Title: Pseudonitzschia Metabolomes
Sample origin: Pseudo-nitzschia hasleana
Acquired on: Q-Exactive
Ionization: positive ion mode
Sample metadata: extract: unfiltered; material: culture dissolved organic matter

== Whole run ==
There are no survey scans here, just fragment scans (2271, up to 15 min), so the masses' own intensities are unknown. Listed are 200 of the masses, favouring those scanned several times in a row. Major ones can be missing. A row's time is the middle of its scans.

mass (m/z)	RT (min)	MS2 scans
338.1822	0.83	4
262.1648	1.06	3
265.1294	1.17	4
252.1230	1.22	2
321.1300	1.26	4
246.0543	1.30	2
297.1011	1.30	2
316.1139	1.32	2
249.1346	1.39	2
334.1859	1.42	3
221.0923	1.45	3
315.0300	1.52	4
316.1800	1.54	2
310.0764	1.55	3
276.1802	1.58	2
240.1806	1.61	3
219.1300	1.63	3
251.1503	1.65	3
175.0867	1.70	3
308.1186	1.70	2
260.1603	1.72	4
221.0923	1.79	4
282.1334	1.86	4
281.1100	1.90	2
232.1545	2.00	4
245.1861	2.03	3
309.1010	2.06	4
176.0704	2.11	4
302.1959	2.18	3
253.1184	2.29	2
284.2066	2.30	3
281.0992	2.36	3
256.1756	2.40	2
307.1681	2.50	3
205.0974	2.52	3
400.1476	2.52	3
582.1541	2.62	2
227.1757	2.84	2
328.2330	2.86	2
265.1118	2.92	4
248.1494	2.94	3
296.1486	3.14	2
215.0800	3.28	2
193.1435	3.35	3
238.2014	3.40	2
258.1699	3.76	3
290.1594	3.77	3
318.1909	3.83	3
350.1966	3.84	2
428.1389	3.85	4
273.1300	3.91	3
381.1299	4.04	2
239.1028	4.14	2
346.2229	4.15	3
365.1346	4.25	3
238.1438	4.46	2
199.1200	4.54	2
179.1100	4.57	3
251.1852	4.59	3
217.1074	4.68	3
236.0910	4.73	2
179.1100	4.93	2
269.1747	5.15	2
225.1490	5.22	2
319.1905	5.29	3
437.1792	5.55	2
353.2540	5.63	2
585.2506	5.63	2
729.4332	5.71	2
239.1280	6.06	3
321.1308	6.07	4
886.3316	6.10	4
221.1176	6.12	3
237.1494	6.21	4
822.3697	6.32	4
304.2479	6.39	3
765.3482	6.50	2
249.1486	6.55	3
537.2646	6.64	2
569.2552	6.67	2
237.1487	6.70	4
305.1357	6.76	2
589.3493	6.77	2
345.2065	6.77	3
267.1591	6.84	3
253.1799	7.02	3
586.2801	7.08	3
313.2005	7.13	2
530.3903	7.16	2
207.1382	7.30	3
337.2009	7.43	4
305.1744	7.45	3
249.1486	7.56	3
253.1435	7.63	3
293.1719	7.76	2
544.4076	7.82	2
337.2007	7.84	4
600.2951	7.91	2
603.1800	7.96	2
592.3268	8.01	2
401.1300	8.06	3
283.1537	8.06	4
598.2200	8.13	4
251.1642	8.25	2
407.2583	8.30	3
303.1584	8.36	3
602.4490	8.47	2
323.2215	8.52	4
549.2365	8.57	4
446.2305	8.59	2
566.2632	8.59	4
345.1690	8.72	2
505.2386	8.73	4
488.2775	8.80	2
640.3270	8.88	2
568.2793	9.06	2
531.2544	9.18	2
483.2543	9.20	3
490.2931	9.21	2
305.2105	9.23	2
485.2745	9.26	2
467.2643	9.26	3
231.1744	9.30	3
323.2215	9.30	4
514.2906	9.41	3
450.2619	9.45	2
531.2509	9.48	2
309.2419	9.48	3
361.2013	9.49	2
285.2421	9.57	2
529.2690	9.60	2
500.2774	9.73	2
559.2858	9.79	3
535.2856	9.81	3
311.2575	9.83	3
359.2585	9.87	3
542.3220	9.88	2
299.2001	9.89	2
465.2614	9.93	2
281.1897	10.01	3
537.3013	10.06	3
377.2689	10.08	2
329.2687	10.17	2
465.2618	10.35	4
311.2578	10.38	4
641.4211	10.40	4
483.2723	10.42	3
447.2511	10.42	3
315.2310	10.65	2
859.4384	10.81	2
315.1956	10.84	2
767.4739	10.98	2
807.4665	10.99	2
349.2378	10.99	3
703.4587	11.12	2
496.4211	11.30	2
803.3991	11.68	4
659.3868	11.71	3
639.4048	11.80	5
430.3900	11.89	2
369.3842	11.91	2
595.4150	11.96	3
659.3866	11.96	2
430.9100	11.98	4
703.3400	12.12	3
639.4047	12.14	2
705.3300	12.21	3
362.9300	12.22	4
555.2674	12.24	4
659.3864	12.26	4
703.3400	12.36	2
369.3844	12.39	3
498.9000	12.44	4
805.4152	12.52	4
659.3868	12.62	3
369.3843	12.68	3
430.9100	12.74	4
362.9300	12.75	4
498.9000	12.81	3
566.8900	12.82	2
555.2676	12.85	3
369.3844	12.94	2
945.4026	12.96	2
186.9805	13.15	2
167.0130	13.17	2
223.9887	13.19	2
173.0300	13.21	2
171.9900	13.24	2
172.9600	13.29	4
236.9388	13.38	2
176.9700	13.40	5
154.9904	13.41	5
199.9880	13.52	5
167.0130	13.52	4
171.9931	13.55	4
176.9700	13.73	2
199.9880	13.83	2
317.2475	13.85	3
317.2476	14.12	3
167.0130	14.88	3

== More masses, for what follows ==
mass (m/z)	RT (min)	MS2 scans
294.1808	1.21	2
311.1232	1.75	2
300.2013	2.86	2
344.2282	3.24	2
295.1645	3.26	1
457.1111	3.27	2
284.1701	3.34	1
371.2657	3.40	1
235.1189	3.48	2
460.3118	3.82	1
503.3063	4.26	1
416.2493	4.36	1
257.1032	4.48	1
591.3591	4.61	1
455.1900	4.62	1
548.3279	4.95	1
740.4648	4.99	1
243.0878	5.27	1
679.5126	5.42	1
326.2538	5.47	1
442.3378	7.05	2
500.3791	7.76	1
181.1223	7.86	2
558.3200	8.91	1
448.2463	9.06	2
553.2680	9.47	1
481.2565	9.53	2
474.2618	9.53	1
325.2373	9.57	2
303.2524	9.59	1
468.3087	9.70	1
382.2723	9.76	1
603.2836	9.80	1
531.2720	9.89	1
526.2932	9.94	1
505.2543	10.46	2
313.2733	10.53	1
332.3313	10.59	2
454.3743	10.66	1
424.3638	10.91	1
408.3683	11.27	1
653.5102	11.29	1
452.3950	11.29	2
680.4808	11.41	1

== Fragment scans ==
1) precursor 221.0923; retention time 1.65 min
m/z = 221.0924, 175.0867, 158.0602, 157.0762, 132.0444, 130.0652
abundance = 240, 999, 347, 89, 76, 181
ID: Tentatively Oxindolylalanine, NC(CC1C(=O)Nc2ccccc21)C(=O)O (C11H12N2O3, [M+H]+). Class: Indoles and derivatives.
Structure candidates for C11H12N2O3 [M+H]+, most likely first: Oxindolylalanine, NC(CC1C(=O)Nc2ccccc21)C(=O)O 64%; O=C(O)C1CC2c3ccccc3NOC2N1 4%; 2-(3-amino-2-oxo-3,4-dihydro-1H-quinolin-4-yl)acetic acid, NC1C(=O)Nc2ccccc2C1CC(=O)O 4%; O=C(O)C1CC2(O)c3ccccc3NC2N1 3%; other 25%
Assigned peaks: 221.0924 C11H13N2O3+ precursor; 175.0867 C10H11N2O+; 158.0602 C10H8NO+; 157.0762 C10H9N2+; 132.0444 C8H6NO+; 130.0652 C9H8N+

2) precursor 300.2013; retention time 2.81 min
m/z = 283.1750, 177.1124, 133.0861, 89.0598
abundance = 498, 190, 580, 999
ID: Best structure, with high confidence: Hexaethylene glycol, OCCOCCOCCOCCOCCOCCO (C12H26O7, [M+NH4]+). Class: Organooxygen compounds.
Structure candidates for C12H26O7 [M+NH4]+, most likely first: Hexaethylene glycol, OCCOCCOCCOCCOCCOCCO 95%; other 5%
Assigned peaks: 283.1750 C12H27O7+; 133.0861 C6H13O3+ (piece *CCOCCOCCO); 89.0598 C4H9O2+ (piece *CCOCCO)

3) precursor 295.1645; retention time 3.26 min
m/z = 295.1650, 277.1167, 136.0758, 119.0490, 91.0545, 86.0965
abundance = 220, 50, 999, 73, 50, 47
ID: [M+H]+ of C15H22N2O4: H-Tyr-Leu-OH, CC(C)CC(NC(=O)C(N)Cc1ccc(O)cc1)C(=O)O, or an isomer much like it. Class: Carboxylic acids and derivatives.
Structure candidates for C15H22N2O4 [M+H]+, most likely first: H-Tyr-Leu-OH, CC(C)CC(NC(=O)C(N)Cc1ccc(O)cc1)C(=O)O 39%; H-Tyr-Ile-OH, CCC(C)C(NC(=O)C(N)Cc1ccc(O)cc1)C(=O)O 9%; other 52%
Assigned peaks: 295.1650 C15H23N2O4+ precursor; 136.0758 C8H10NO+; 119.0490 C8H7O+; 91.0545 C7H7+; 86.0965 C5H12N+

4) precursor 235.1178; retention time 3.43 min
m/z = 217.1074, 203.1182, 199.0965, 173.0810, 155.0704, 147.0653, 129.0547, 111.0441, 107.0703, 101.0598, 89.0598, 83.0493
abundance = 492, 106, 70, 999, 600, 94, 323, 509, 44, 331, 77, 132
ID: Tentatively 6-[2-(2-hydroxyethoxy)ethoxy]-6-oxohexanoic acid, O=C(O)CCCCC(=O)OCCOCCO (C10H18O6, [M+H]+).
Structure candidates for C10H18O6 [M+H]+, most likely first: 6-[2-(2-hydroxyethoxy)ethoxy]-6-oxohexanoic acid, O=C(O)CCCCC(=O)OCCOCCO 53%; bis(2-hydroxyethyl) hexanedioate, O=C(CCCCC(=O)OCCO)OCCO 18%; other 29%
Assigned peaks: 217.1074 C10H17O5+; 199.0965 C10H15O4+; 173.0810 C8H13O4+; 155.0704 C8H11O3+; 147.0653 C6H11O4+; 129.0547 C6H9O3+; 111.0441 C6H7O2+; 107.0703 C4H11O3+; 101.0598 C5H9O2+; 89.0598 C4H9O2+; 83.0493 C5H7O+

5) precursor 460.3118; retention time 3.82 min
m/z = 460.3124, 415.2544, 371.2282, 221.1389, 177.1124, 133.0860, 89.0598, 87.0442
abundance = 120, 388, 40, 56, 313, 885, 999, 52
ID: Tentatively PEG-10EO, CCOCCOCCOCCOCCOCCOCCOCCOCCOCCO (C20H42O10, [M+NH4]+). Class: Organooxygen compounds.
Structure candidates for C20H42O10 [M+NH4]+, most likely first: PEG-10EO, CCOCCOCCOCCOCCOCCOCCOCCOCCOCCO 55%; other 45%
Assigned peaks: 460.3124 C20H46NO10+ precursor; 415.2544 C18H39O10+; 371.2282 C16H35O9+; 221.1389 C10H21O5+; 177.1124 C8H17O4+; 133.0860 C6H13O3+; 89.0598 C4H9O2+; 87.0442 C4H7O2+

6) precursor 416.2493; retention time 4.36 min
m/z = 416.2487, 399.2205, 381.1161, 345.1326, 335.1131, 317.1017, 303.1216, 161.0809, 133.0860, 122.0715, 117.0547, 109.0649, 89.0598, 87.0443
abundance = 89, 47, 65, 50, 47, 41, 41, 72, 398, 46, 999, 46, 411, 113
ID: [M+NH4]+ of C17H34O10; a weak lead is COC(=O)COCCOCCOCCOCCOCCOCCOCCO or something close to it.
Structure candidates for C17H34O10 [M+NH4]+, most likely first: COC(=O)COCCOCCOCCOCCOCCOCCOCCO 38%; other 62%
Assigned peaks: 416.2487 C17H38NO10+ precursor; 161.0809 C7H13O4+; 133.0860 C6H13O3+; 117.0547 C5H9O3+; 109.0649 C7H9O+; 89.0598 C4H9O2+; 87.0443 C4H7O2+

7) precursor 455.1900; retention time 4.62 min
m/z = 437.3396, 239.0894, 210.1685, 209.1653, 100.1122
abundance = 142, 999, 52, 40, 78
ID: Tentatively Lactone G (AA-DEG), O=C1CCCCC(=O)OCCOCCO1 (C10H16O5, [2M+Na]+). This ion alone may not settle the call.
Assigned peaks: 239.0894 C10H16NaO5+

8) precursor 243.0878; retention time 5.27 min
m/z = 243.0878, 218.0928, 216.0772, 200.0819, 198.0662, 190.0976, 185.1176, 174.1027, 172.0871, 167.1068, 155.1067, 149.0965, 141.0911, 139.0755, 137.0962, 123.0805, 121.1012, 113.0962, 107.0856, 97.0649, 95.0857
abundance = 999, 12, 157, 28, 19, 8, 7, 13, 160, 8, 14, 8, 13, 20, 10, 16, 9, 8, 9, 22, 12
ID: [M+H]+ of C12H10N4O2. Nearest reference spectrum lumichrome, Cc1cc2nc3[nH]c(=O)[nH]c(=O)c3nc2cc1C; the fit is partial, so an isomer is as likely.
Assigned peaks: 243.0878 C12H11N4O2+ precursor; 216.0772 C11H10N3O2+; 200.0819 C11H10N3O+; 198.0662 C11H8N3O+; 172.0871 C10H10N3+

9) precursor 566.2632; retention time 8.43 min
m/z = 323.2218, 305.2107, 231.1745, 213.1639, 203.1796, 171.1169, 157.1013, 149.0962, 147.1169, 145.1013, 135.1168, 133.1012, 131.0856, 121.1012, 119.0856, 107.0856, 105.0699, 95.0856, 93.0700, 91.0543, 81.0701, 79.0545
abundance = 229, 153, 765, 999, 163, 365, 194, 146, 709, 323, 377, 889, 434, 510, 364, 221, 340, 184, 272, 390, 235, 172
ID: A weak lead: SQMG 16:4, C25H40O11S, [M+NH4]+.
Assigned peaks: 323.2218 C19H31O4+; 305.2107 C19H29O3+; 231.1745 C16H23O+; 213.1639 C16H21+; 203.1796 C15H23+; 171.1169 C13H15+; 157.1013 C12H13+; 149.0962 C10H13O+; 147.1169 C11H15+; 145.1013 C11H13+; 135.1168 C10H15+; 133.1012 C10H13+; 131.0856 C10H11+; 121.1012 C9H13+; 119.0856 C9H11+; 107.0856 C8H11+; 105.0699 C8H9+; 95.0856 C7H11+; 93.0700 C7H9+; 91.0543 C7H7+; 81.0701 C6H9+; 79.0545 C6H7+

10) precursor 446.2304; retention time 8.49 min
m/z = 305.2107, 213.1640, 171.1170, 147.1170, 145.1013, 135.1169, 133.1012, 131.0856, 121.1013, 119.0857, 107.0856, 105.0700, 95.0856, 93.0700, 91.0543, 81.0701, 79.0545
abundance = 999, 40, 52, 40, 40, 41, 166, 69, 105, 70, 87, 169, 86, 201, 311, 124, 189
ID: [M+H]+ of LPE 16:4, C21H36NO7P (rule-based lipid annotation).
Assigned peaks: 305.2107 C19H29O3+; 213.1640 C16H21+; 171.1170 C13H15+; 147.1170 C11H15+; 145.1013 C11H13+; 135.1169 C10H15+; 133.1012 C10H13+; 131.0856 C10H11+; 121.1013 C9H13+; 119.0857 C9H11+; 107.0856 C8H11+; 105.0700 C8H9+; 95.0856 C7H11+; 93.0700 C7H9+; 91.0543 C7H7+; 81.0701 C6H9+; 79.0545 C6H7+

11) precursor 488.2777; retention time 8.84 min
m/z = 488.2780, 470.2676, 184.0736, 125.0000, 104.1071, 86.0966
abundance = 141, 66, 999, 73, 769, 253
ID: [M+H]+ of LPC 16:4, C24H42NO7P (rule-based lipid annotation).
Assigned peaks: 488.2780 C24H43NO7P+ precursor; 470.2676 C24H41NO6P+; 184.0736 C5H15NO4P+; 125.0000 C2H6O4P+; 104.1071 C5H14NO+; 86.0966 C5H12N+

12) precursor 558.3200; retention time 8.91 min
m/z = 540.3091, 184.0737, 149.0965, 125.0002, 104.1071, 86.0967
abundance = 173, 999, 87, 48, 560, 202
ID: A weak lead: LPC 20:5;O, C28H48NO8P, [M+H]+.
Assigned peaks: 540.3091 C28H47NO7P+; 184.0737 C5H15NO4P+; 149.0965 C10H13O+; 125.0002 C2H6O4P+; 104.1071 C5H14NO+; 86.0967 C5H12N+

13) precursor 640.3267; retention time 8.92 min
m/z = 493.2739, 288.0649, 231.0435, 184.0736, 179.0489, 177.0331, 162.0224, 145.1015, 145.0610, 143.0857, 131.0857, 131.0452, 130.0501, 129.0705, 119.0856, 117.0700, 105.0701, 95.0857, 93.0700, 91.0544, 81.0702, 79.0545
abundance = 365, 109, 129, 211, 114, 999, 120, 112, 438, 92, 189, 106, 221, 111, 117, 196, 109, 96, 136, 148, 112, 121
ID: [M+H]+ of C31H49N3O9S; a weak lead is leukotriene C4 methyl ester, CCCCCC=CCC=CC=CC=CC(SCC(NC(=O)CCC(N)C(=O)O)C(=O)NCC(=O)O)C(O)CCCC(=O)OC or something close to it. Class: Carboxylic acids and derivatives.
Structure candidates for C31H49N3O9S [M+H]+, most likely first: leukotriene C4 methyl ester, CCCCCC=CCC=CC=CC=CC(SCC(NC(=O)CCC(N)C(=O)O)C(=O)NCC(=O)O)C(O)CCCC(=O)OC 33%; other 67%
Assigned peaks: 493.2739 C26H41N2O5S+; 162.0224 C5H8NO3S+; 145.1015 C11H13+; 145.0610 C5H9N2O3+; 143.0857 C11H11+; 131.0857 C10H11+; 131.0452 C4H7N2O3+; 130.0501 C5H8NO3+; 129.0705 C10H9+; 119.0856 C9H11+; 117.0700 C9H9+; 105.0701 C8H9+; 95.0857 C7H11+; 93.0700 C7H9+; 91.0544 C7H7+; 81.0702 C6H9+; 79.0545 C6H7+

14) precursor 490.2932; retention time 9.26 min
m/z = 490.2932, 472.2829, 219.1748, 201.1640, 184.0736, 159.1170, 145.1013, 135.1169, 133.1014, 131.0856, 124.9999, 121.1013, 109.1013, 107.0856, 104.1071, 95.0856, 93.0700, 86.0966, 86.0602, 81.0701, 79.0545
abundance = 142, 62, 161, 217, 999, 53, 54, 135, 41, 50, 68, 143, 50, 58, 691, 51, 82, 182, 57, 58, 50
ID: LPC 16:3, C24H44NO7P, [M+H]+; lysophosphatidylcholine by its class-specific fragments. Double-bond position and branching are not determined.
Assigned peaks: 490.2932 C24H45NO7P+ precursor; 472.2829 C24H43NO6P+; 219.1748 C15H23O+; 201.1640 C15H21+; 184.0736 C5H15NO4P+; 159.1170 C12H15+; 145.1013 C11H13+; 135.1169 C10H15+; 133.1014 C10H13+; 131.0856 C10H11+; 124.9999 C2H6O4P+; 121.1013 C9H13+; 109.1013 C8H13+; 107.0856 C8H11+; 104.1071 C5H14NO+; 95.0856 C7H11+; 93.0700 C7H9+; 86.0966 C5H12N+; 86.0602 C4H8NO+; 81.0701 C6H9+; 79.0545 C6H7+

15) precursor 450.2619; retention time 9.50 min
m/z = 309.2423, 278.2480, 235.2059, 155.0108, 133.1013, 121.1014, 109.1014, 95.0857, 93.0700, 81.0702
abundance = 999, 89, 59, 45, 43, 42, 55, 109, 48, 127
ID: LPE 16:2, C21H40NO7P, [M+H]+; lysophosphatidylethanolamine by its class-specific fragments.
Assigned peaks: 309.2423 C19H33O3+; 278.2480 C18H32NO+; 235.2059 C16H27O+; 155.0108 C3H8O5P+; 133.1013 C10H13+; 121.1014 C9H13+; 109.1014 C8H13+; 95.0857 C7H11+; 93.0700 C7H9+; 81.0702 C6H9+

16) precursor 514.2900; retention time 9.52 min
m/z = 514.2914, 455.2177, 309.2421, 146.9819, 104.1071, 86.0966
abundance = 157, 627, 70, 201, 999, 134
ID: Lipid LPC 16:2 (C24H46NO7P, [M+Na]+); chains and positions are not fixed.
Assigned peaks: 514.2914 C24H46NNaO7P+ precursor; 455.2177 C21H37NaO7P+; 309.2421 C19H33O3+; 146.9819 C2H5NaO4P+; 104.1071 C5H14NO+; 86.0966 C5H12N+

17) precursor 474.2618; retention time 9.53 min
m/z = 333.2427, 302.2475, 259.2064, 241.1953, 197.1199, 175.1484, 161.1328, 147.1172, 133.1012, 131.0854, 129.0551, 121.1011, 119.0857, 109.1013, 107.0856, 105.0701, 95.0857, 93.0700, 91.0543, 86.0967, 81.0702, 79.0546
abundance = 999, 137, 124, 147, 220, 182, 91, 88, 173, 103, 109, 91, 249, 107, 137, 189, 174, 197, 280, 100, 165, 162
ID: LPE 18:4, C23H40NO7P, [M+H]+; lysophosphatidylethanolamine by its class-specific fragments.
Assigned peaks: 333.2427 C21H33O3+; 302.2475 C20H32NO+; 259.2064 C18H27O+; 241.1953 C18H25+; 197.1199 C14H15N+•; 175.1484 C13H19+; 161.1328 C12H17+; 147.1172 C11H15+; 133.1012 C10H13+; 131.0854 C10H11+; 129.0551 C6H9O3+; 121.1011 C9H13+; 119.0857 C9H11+; 109.1013 C8H13+; 107.0856 C8H11+; 105.0701 C8H9+; 95.0857 C7H11+; 93.0700 C7H9+; 91.0543 C7H7+; 81.0702 C6H9+; 79.0546 C6H7+

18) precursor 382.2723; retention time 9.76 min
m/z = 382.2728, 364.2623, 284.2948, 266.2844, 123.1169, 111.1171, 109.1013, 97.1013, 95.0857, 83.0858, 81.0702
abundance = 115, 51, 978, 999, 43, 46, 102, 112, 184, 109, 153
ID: Level 3: C18H40NO5P | [M+H]+ | SPBP 18:0;O2 or isomer. Compound class: sphingoid base phosphate.
Assigned peaks: 382.2728 C18H41NO5P+ precursor; 364.2623 C18H39NO4P+; 284.2948 C18H38NO+; 95.0857 C7H11+; 81.0702 C6H9+

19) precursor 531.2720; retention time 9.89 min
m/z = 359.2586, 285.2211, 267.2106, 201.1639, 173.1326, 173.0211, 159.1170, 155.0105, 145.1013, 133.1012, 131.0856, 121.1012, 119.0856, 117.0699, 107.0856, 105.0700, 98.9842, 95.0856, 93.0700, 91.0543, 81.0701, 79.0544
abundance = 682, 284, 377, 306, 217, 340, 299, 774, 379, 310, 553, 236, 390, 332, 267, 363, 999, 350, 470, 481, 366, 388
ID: A weak lead: LPG 20:5, C26H43O9P, [M+H]+.
Assigned peaks: 359.2586 C23H35O3+; 285.2211 C20H29O+; 267.2106 C20H27+; 201.1639 C15H21+; 173.1326 C13H17+; 173.0211 C3H10O6P+; 159.1170 C12H15+; 155.0105 C3H8O5P+; 145.1013 C11H13+; 133.1012 C10H13+; 131.0856 C10H11+; 121.1012 C9H13+; 119.0856 C9H11+; 117.0699 C9H9+; 107.0856 C8H11+; 105.0700 C8H9+; 98.9842 H4O4P+; 95.0856 C7H11+; 93.0700 C7H9+; 91.0543 C7H7+; 81.0701 C6H9+; 79.0544 C6H7+

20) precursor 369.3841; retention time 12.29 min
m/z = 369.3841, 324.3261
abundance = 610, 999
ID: Likely Stearamidopropyl dimethylamine, CCCCCCCCCCCCCCCCCC(=O)NCCCN(C)C or a close isomer (C23H48N2O, [M+H]+). Class: Fatty Acyls.
Assigned peaks: 369.3841 C23H49N2O+ precursor; 324.3261 C21H42NO+

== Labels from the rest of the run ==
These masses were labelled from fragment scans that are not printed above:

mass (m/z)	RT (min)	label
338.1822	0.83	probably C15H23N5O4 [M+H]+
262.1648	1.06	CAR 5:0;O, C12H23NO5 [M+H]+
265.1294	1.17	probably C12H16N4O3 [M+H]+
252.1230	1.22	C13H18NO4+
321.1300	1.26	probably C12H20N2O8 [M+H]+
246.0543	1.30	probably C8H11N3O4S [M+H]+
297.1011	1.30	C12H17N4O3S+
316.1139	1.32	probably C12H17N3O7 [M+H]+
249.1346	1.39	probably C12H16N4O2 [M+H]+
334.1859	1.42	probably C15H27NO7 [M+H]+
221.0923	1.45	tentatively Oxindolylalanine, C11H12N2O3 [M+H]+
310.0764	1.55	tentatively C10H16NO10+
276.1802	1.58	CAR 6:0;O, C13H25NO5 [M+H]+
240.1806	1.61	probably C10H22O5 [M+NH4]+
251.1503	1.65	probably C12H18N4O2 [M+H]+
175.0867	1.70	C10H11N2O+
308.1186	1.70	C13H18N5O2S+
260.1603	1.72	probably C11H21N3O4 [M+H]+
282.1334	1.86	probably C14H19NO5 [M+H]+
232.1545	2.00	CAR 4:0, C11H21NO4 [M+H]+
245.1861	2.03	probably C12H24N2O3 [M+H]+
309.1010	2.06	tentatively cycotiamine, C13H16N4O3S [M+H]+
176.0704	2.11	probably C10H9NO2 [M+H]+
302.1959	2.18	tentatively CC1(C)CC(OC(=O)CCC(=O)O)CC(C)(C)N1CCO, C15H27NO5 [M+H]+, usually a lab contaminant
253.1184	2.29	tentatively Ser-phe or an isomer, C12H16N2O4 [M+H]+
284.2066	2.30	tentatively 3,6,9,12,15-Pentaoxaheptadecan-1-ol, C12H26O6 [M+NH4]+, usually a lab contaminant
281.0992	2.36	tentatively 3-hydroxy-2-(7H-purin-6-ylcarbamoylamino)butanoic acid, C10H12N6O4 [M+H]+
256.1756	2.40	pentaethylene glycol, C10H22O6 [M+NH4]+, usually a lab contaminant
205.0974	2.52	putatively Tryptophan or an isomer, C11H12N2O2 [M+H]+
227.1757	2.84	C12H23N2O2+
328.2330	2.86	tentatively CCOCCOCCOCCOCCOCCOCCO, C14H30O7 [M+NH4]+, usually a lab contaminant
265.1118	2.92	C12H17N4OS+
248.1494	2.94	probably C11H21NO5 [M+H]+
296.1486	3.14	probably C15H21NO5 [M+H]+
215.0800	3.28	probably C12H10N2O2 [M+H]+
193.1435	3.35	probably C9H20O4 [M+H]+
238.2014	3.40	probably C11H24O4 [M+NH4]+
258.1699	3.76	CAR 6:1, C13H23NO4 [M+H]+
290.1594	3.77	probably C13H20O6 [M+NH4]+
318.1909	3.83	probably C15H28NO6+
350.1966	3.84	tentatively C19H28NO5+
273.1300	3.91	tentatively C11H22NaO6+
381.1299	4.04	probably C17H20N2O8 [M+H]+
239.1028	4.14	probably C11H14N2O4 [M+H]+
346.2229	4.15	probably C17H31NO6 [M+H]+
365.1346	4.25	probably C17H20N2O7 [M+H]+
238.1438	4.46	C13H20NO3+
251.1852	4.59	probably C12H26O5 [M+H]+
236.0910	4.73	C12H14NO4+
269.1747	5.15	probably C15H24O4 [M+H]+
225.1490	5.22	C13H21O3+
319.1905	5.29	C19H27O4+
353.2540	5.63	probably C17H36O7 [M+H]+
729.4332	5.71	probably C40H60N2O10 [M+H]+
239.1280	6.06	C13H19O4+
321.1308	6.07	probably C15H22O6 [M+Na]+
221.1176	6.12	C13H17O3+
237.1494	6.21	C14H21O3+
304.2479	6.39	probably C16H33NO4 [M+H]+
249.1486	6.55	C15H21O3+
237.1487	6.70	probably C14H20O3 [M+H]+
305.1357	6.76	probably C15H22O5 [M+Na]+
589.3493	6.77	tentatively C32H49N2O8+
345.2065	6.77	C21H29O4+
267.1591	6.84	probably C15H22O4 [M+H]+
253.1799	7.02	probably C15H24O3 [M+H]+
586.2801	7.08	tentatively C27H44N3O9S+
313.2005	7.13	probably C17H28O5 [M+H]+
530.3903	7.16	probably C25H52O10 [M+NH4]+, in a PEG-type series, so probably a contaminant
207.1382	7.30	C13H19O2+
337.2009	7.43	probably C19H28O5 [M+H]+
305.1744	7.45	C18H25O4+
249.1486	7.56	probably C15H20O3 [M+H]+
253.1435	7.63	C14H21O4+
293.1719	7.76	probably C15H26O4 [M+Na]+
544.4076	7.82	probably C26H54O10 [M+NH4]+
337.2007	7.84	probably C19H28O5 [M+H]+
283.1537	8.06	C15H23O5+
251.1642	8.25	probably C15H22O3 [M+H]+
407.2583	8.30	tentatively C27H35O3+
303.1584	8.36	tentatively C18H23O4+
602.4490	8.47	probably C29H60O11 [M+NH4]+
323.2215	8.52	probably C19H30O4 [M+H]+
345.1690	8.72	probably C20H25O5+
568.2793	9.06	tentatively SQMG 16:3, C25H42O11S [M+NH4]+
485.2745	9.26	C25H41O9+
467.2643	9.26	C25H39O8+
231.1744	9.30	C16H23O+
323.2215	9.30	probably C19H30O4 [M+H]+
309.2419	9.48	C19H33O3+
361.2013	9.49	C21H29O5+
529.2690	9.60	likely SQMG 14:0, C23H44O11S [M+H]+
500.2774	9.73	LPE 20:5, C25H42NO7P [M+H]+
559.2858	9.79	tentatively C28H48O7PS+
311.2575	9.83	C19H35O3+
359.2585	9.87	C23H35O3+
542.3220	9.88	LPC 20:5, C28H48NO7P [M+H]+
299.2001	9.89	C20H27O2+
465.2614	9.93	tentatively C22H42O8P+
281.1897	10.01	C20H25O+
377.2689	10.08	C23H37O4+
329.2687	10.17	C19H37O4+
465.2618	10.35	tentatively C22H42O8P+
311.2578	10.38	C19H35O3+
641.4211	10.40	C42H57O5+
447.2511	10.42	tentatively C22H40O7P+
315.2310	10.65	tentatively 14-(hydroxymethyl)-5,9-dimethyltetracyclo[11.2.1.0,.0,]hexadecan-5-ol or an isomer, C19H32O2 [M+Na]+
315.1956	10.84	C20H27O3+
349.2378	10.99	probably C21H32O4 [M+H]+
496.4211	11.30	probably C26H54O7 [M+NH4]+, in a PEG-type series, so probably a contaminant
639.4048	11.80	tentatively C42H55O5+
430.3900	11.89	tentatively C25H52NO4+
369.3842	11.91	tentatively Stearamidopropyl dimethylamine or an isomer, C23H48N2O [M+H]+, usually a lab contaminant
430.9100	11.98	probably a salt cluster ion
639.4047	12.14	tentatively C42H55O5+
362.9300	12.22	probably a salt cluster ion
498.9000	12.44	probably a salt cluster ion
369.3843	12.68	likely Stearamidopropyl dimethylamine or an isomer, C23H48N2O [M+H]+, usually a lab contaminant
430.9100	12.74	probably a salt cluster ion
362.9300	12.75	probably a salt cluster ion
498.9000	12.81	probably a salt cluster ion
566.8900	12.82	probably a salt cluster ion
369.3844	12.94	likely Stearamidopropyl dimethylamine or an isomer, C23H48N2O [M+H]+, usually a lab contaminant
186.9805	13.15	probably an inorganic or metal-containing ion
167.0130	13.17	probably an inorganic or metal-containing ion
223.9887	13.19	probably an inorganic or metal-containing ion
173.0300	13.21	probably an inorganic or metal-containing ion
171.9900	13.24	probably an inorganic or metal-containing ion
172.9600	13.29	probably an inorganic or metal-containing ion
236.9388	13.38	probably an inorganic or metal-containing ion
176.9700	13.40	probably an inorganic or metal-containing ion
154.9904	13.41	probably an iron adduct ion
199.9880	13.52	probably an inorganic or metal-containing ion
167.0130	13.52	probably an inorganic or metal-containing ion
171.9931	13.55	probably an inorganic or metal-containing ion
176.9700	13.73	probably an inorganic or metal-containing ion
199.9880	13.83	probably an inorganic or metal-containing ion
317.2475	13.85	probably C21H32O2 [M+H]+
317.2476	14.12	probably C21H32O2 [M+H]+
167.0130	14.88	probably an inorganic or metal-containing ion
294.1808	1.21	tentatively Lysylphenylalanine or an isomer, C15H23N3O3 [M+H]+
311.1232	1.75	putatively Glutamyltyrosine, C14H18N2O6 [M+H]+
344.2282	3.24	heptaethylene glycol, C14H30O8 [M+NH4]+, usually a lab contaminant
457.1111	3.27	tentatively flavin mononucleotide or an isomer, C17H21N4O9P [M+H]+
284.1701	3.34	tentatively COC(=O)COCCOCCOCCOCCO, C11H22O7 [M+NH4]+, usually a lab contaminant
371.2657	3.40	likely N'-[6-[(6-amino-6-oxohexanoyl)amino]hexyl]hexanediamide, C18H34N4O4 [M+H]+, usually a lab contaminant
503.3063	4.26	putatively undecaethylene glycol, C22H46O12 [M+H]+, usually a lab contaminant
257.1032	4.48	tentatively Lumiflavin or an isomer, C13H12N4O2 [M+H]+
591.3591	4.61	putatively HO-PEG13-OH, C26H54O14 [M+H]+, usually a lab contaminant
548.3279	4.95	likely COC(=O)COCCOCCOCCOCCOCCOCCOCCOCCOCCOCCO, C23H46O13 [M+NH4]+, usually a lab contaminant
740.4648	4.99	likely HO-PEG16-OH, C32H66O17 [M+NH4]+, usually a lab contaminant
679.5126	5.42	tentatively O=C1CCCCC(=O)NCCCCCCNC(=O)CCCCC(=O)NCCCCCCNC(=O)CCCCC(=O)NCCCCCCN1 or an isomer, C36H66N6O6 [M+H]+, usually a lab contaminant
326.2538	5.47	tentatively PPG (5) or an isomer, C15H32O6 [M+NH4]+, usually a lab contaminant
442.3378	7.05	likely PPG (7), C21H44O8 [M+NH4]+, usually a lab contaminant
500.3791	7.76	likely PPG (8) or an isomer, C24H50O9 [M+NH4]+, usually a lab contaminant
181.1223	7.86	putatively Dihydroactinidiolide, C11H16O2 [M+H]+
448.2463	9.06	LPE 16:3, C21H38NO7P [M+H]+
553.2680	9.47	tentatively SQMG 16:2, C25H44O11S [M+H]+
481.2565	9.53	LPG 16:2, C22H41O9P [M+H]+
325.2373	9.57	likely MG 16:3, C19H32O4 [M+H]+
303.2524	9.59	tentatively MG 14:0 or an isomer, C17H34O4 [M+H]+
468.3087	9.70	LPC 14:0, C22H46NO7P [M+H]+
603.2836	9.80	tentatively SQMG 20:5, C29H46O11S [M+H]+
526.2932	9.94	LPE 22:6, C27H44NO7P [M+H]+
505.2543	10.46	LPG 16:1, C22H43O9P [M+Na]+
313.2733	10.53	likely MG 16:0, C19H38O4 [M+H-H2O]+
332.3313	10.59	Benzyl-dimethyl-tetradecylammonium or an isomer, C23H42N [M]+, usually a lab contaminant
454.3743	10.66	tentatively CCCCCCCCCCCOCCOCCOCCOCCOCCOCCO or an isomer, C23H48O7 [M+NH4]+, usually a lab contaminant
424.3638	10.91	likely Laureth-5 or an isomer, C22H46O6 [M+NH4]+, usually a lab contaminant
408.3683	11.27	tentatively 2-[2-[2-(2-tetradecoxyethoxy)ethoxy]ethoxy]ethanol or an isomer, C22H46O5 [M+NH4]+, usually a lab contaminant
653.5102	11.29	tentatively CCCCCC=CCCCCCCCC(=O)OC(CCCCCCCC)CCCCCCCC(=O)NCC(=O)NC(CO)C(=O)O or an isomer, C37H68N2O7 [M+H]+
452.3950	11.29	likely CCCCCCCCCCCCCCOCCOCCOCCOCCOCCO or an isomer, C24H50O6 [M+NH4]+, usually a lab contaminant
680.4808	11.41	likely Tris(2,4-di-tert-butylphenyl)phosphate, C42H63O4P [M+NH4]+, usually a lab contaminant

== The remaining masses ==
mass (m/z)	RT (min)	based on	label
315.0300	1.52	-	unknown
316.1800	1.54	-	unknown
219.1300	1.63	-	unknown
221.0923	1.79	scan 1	tentatively Oxindolylalanine, C11H12N2O3 [M+H]+
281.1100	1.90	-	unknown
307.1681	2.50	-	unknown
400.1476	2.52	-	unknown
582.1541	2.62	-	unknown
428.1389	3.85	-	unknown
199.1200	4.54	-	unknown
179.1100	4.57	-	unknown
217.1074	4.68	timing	probably [M+H]+ of the molecule that gives 455.1900 (tentatively Lactone G (AA-DEG)), usually a lab contaminant
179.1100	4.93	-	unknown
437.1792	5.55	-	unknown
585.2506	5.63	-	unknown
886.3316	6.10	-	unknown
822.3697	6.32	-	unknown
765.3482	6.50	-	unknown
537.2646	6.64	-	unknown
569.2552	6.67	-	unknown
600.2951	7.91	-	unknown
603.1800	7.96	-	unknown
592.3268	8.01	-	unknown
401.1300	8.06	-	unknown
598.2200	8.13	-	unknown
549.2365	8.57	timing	probably [M+H]+ of the molecule that gives 566.2632 (tentatively SQMG 16:4)
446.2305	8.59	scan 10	LPE 16:4, C21H36NO7P [M+H]+
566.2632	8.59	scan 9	tentatively SQMG 16:4, C25H40O11S [M+NH4]+
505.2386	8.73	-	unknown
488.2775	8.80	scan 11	LPC 16:4, C24H42NO7P [M+H]+
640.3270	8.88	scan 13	tentatively leukotriene C4 methyl ester or an isomer, C31H49N3O9S [M+H]+
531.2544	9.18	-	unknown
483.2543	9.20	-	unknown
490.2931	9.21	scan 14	LPC 16:3, C24H44NO7P [M+H]+
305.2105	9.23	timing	probably [M+H-H2O]+ of the molecule that gives 323.2215 (C19H30O4)
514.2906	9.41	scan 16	LPC 16:2, C24H46NO7P [M+Na]+
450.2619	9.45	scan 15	LPE 16:2, C21H40NO7P [M+H]+
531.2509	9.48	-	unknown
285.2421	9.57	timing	probably [M+H-H2O]+ of the molecule that gives 303.2524 (tentatively MG 14:0 or an isomer)
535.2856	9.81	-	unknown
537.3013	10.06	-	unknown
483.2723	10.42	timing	probably [M+H]+ of the molecule that gives 505.2543 (LPG 16:1)
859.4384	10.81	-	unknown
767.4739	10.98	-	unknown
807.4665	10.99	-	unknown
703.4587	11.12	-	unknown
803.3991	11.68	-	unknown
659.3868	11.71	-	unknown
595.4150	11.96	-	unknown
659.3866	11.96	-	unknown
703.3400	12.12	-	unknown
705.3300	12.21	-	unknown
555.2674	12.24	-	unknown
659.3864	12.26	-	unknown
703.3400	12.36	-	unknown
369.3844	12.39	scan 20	likely Stearamidopropyl dimethylamine or an isomer, C23H48N2O [M+H]+, usually a lab contaminant
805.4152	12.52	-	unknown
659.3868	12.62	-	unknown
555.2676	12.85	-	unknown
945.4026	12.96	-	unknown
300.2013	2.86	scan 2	Hexaethylene glycol, C12H26O7 [M+NH4]+, usually a lab contaminant
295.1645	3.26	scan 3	H-Tyr-Leu-OH or an isomer, C15H22N2O4 [M+H]+
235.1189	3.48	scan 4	tentatively 6-[2-(2-hydroxyethoxy)ethoxy]-6-oxohexanoic acid, C10H18O6 [M+H]+, usually a lab contaminant
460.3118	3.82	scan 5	tentatively PEG-10EO, C20H42O10 [M+NH4]+, usually a lab contaminant
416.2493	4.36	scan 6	tentatively COC(=O)COCCOCCOCCOCCOCCOCCOCCO or an isomer, C17H34O10 [M+NH4]+, usually a lab contaminant
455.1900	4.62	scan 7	tentatively Lactone G (AA-DEG), C10H16O5 [2M+Na]+, usually a lab contaminant
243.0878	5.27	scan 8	tentatively lumichrome or an isomer, C12H10N4O2 [M+H]+
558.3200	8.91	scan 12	tentatively LPC 20:5;O, C28H48NO8P [M+H]+
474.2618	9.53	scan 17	LPE 18:4, C23H40NO7P [M+H]+
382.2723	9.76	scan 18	tentatively SPBP 18:0;O2 or an isomer, C18H40NO5P [M+H]+
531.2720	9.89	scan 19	tentatively LPG 20:5, C26H43O9P [M+H]+

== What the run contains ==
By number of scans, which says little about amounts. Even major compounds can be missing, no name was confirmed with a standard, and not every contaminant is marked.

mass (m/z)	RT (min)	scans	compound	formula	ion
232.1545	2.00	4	CAR 4:0	C11H21NO4	[M+H]+
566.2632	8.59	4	tentatively SQMG 16:4	C25H40O11S	[M+NH4]+
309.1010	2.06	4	tentatively cycotiamine	C13H16N4O3S	[M+H]+
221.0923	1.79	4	tentatively Oxindolylalanine	C11H12N2O3	[M+H]+
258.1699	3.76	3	CAR 6:1	C13H23NO4	[M+H]+
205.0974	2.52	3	putatively Tryptophan or an isomer	C11H12N2O2	[M+H]+
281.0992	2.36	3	tentatively 3-hydroxy-2-(7H-purin-6-ylcarbamoylamino)butanoic acid	C10H12N6O4	[M+H]+
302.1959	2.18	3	tentatively CC1(C)CC(OC(=O)CCC(=O)O)CC(C)(C)N1CCO, usually a lab contaminant	C15H27NO5	[M+H]+
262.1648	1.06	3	CAR 5:0;O	C12H23NO5	[M+H]+
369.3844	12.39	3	likely Stearamidopropyl dimethylamine or an isomer, usually a lab contaminant	C23H48N2O	[M+H]+
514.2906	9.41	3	LPC 16:2	C24H46NO7P	[M+Na]+
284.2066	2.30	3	tentatively 3,6,9,12,15-Pentaoxaheptadecan-1-ol, usually a lab contaminant	C12H26O6	[M+NH4]+
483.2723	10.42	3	LPG 16:1	C22H43O9P	probably [M+H]+
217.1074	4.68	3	tentatively Lactone G (AA-DEG), usually a lab contaminant	C10H16O5	probably [M+H]+
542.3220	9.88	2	LPC 20:5	C28H48NO7P	[M+H]+
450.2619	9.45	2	LPE 16:2	C21H40NO7P	[M+H]+
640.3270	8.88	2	tentatively leukotriene C4 methyl ester or an isomer	C31H49N3O9S	[M+H]+
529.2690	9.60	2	likely SQMG 14:0	C23H44O11S	[M+H]+
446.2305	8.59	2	LPE 16:4	C21H36NO7P	[M+H]+
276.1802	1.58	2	CAR 6:0;O	C13H25NO5	[M+H]+
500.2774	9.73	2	LPE 20:5	C25H42NO7P	[M+H]+
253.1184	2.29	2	tentatively Ser-phe or an isomer	C12H16N2O4	[M+H]+
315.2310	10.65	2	tentatively 14-(hydroxymethyl)-5,9-dimethyltetracyclo[11.2.1.0,.0,]hexadecan-5-ol or an isomer	C19H32O2	[M+Na]+
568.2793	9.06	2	tentatively SQMG 16:3	C25H42O11S	[M+NH4]+
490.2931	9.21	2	LPC 16:3	C24H44NO7P	[M+H]+
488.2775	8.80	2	LPC 16:4	C24H42NO7P	[M+H]+
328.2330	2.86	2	tentatively CCOCCOCCOCCOCCOCCOCCO, usually a lab contaminant	C14H30O7	[M+NH4]+
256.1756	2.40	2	pentaethylene glycol, usually a lab contaminant	C10H22O6	[M+NH4]+
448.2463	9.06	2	LPE 16:3	C21H38NO7P	[M+H]+
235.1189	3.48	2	tentatively 6-[2-(2-hydroxyethoxy)ethoxy]-6-oxohexanoic acid, usually a lab contaminant	C10H18O6	[M+H]+
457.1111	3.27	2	tentatively flavin mononucleotide or an isomer	C17H21N4O9P	[M+H]+
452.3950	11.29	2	likely CCCCCCCCCCCCCCOCCOCCOCCOCCOCCO or an isomer, usually a lab contaminant	C24H50O6	[M+NH4]+
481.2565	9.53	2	LPG 16:2	C22H41O9P	[M+H]+
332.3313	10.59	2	Benzyl-dimethyl-tetradecylammonium or an isomer, usually a lab contaminant	C23H42N	[M]+
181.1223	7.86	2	putatively Dihydroactinidiolide	C11H16O2	[M+H]+
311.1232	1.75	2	putatively Glutamyltyrosine	C14H18N2O6	[M+H]+
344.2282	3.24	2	heptaethylene glycol, usually a lab contaminant	C14H30O8	[M+NH4]+
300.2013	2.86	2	Hexaethylene glycol, usually a lab contaminant	C12H26O7	[M+NH4]+
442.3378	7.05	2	likely PPG (7), usually a lab contaminant	C21H44O8	[M+NH4]+
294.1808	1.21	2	tentatively Lysylphenylalanine or an isomer	C15H23N3O3	[M+H]+
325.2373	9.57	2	likely MG 16:3	C19H32O4	[M+H]+
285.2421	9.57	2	tentatively MG 14:0 or an isomer	C17H34O4	probably [M+H-H2O]+
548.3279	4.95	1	likely COC(=O)COCCOCCOCCOCCOCCOCCOCCOCCOCCOCCO, usually a lab contaminant	C23H46O13	[M+NH4]+
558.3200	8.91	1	tentatively LPC 20:5;O	C28H48NO8P	[M+H]+
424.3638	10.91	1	likely Laureth-5 or an isomer, usually a lab contaminant	C22H46O6	[M+NH4]+
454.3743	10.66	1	tentatively CCCCCCCCCCCOCCOCCOCCOCCOCCOCCO or an isomer, usually a lab contaminant	C23H48O7	[M+NH4]+
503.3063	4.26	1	putatively undecaethylene glycol, usually a lab contaminant	C22H46O12	[M+H]+
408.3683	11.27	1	tentatively 2-[2-[2-(2-tetradecoxyethoxy)ethoxy]ethoxy]ethanol or an isomer, usually a lab contaminant	C22H46O5	[M+NH4]+
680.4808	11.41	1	likely Tris(2,4-di-tert-butylphenyl)phosphate, usually a lab contaminant	C42H63O4P	[M+NH4]+
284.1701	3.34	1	tentatively COC(=O)COCCOCCOCCOCCO, usually a lab contaminant	C11H22O7	[M+NH4]+
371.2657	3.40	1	likely N'-[6-[(6-amino-6-oxohexanoyl)amino]hexyl]hexanediamide, usually a lab contaminant	C18H34N4O4	[M+H]+
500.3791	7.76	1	likely PPG (8) or an isomer, usually a lab contaminant	C24H50O9	[M+NH4]+
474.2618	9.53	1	LPE 18:4	C23H40NO7P	[M+H]+
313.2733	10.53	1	likely MG 16:0	C19H38O4	[M+H-H2O]+
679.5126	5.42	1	tentatively O=C1CCCCC(=O)NCCCCCCNC(=O)CCCCC(=O)NCCCCCCNC(=O)CCCCC(=O)NCCCCCCN1 or an isomer, usually a lab contaminant	C36H66N6O6	[M+H]+
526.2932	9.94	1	LPE 22:6	C27H44NO7P	[M+H]+
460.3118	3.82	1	tentatively PEG-10EO, usually a lab contaminant	C20H42O10	[M+NH4]+
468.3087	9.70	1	LPC 14:0	C22H46NO7P	[M+H]+
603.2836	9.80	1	tentatively SQMG 20:5	C29H46O11S	[M+H]+
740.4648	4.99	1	likely HO-PEG16-OH, usually a lab contaminant	C32H66O17	[M+NH4]+
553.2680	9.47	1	tentatively SQMG 16:2	C25H44O11S	[M+H]+
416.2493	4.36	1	tentatively COC(=O)COCCOCCOCCOCCOCCOCCOCCO or an isomer, usually a lab contaminant	C17H34O10	[M+NH4]+
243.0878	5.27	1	tentatively lumichrome or an isomer	C12H10N4O2	[M+H]+
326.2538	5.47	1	tentatively PPG (5) or an isomer, usually a lab contaminant	C15H32O6	[M+NH4]+
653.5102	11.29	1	tentatively CCCCCC=CCCCCCCCC(=O)OC(CCCCCCCC)CCCCCCCC(=O)NCC(=O)NC(CO)C(=O)O or an isomer	C37H68N2O7	[M+H]+
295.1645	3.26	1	H-Tyr-Leu-OH or an isomer	C15H22N2O4	[M+H]+
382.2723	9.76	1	tentatively SPBP 18:0;O2 or an isomer	C18H40NO5P	[M+H]+
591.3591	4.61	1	putatively HO-PEG13-OH, usually a lab contaminant	C26H54O14	[M+H]+
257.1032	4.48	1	tentatively Lumiflavin or an isomer	C13H12N4O2	[M+H]+
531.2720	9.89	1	tentatively LPG 20:5	C26H43O9P	[M+H]+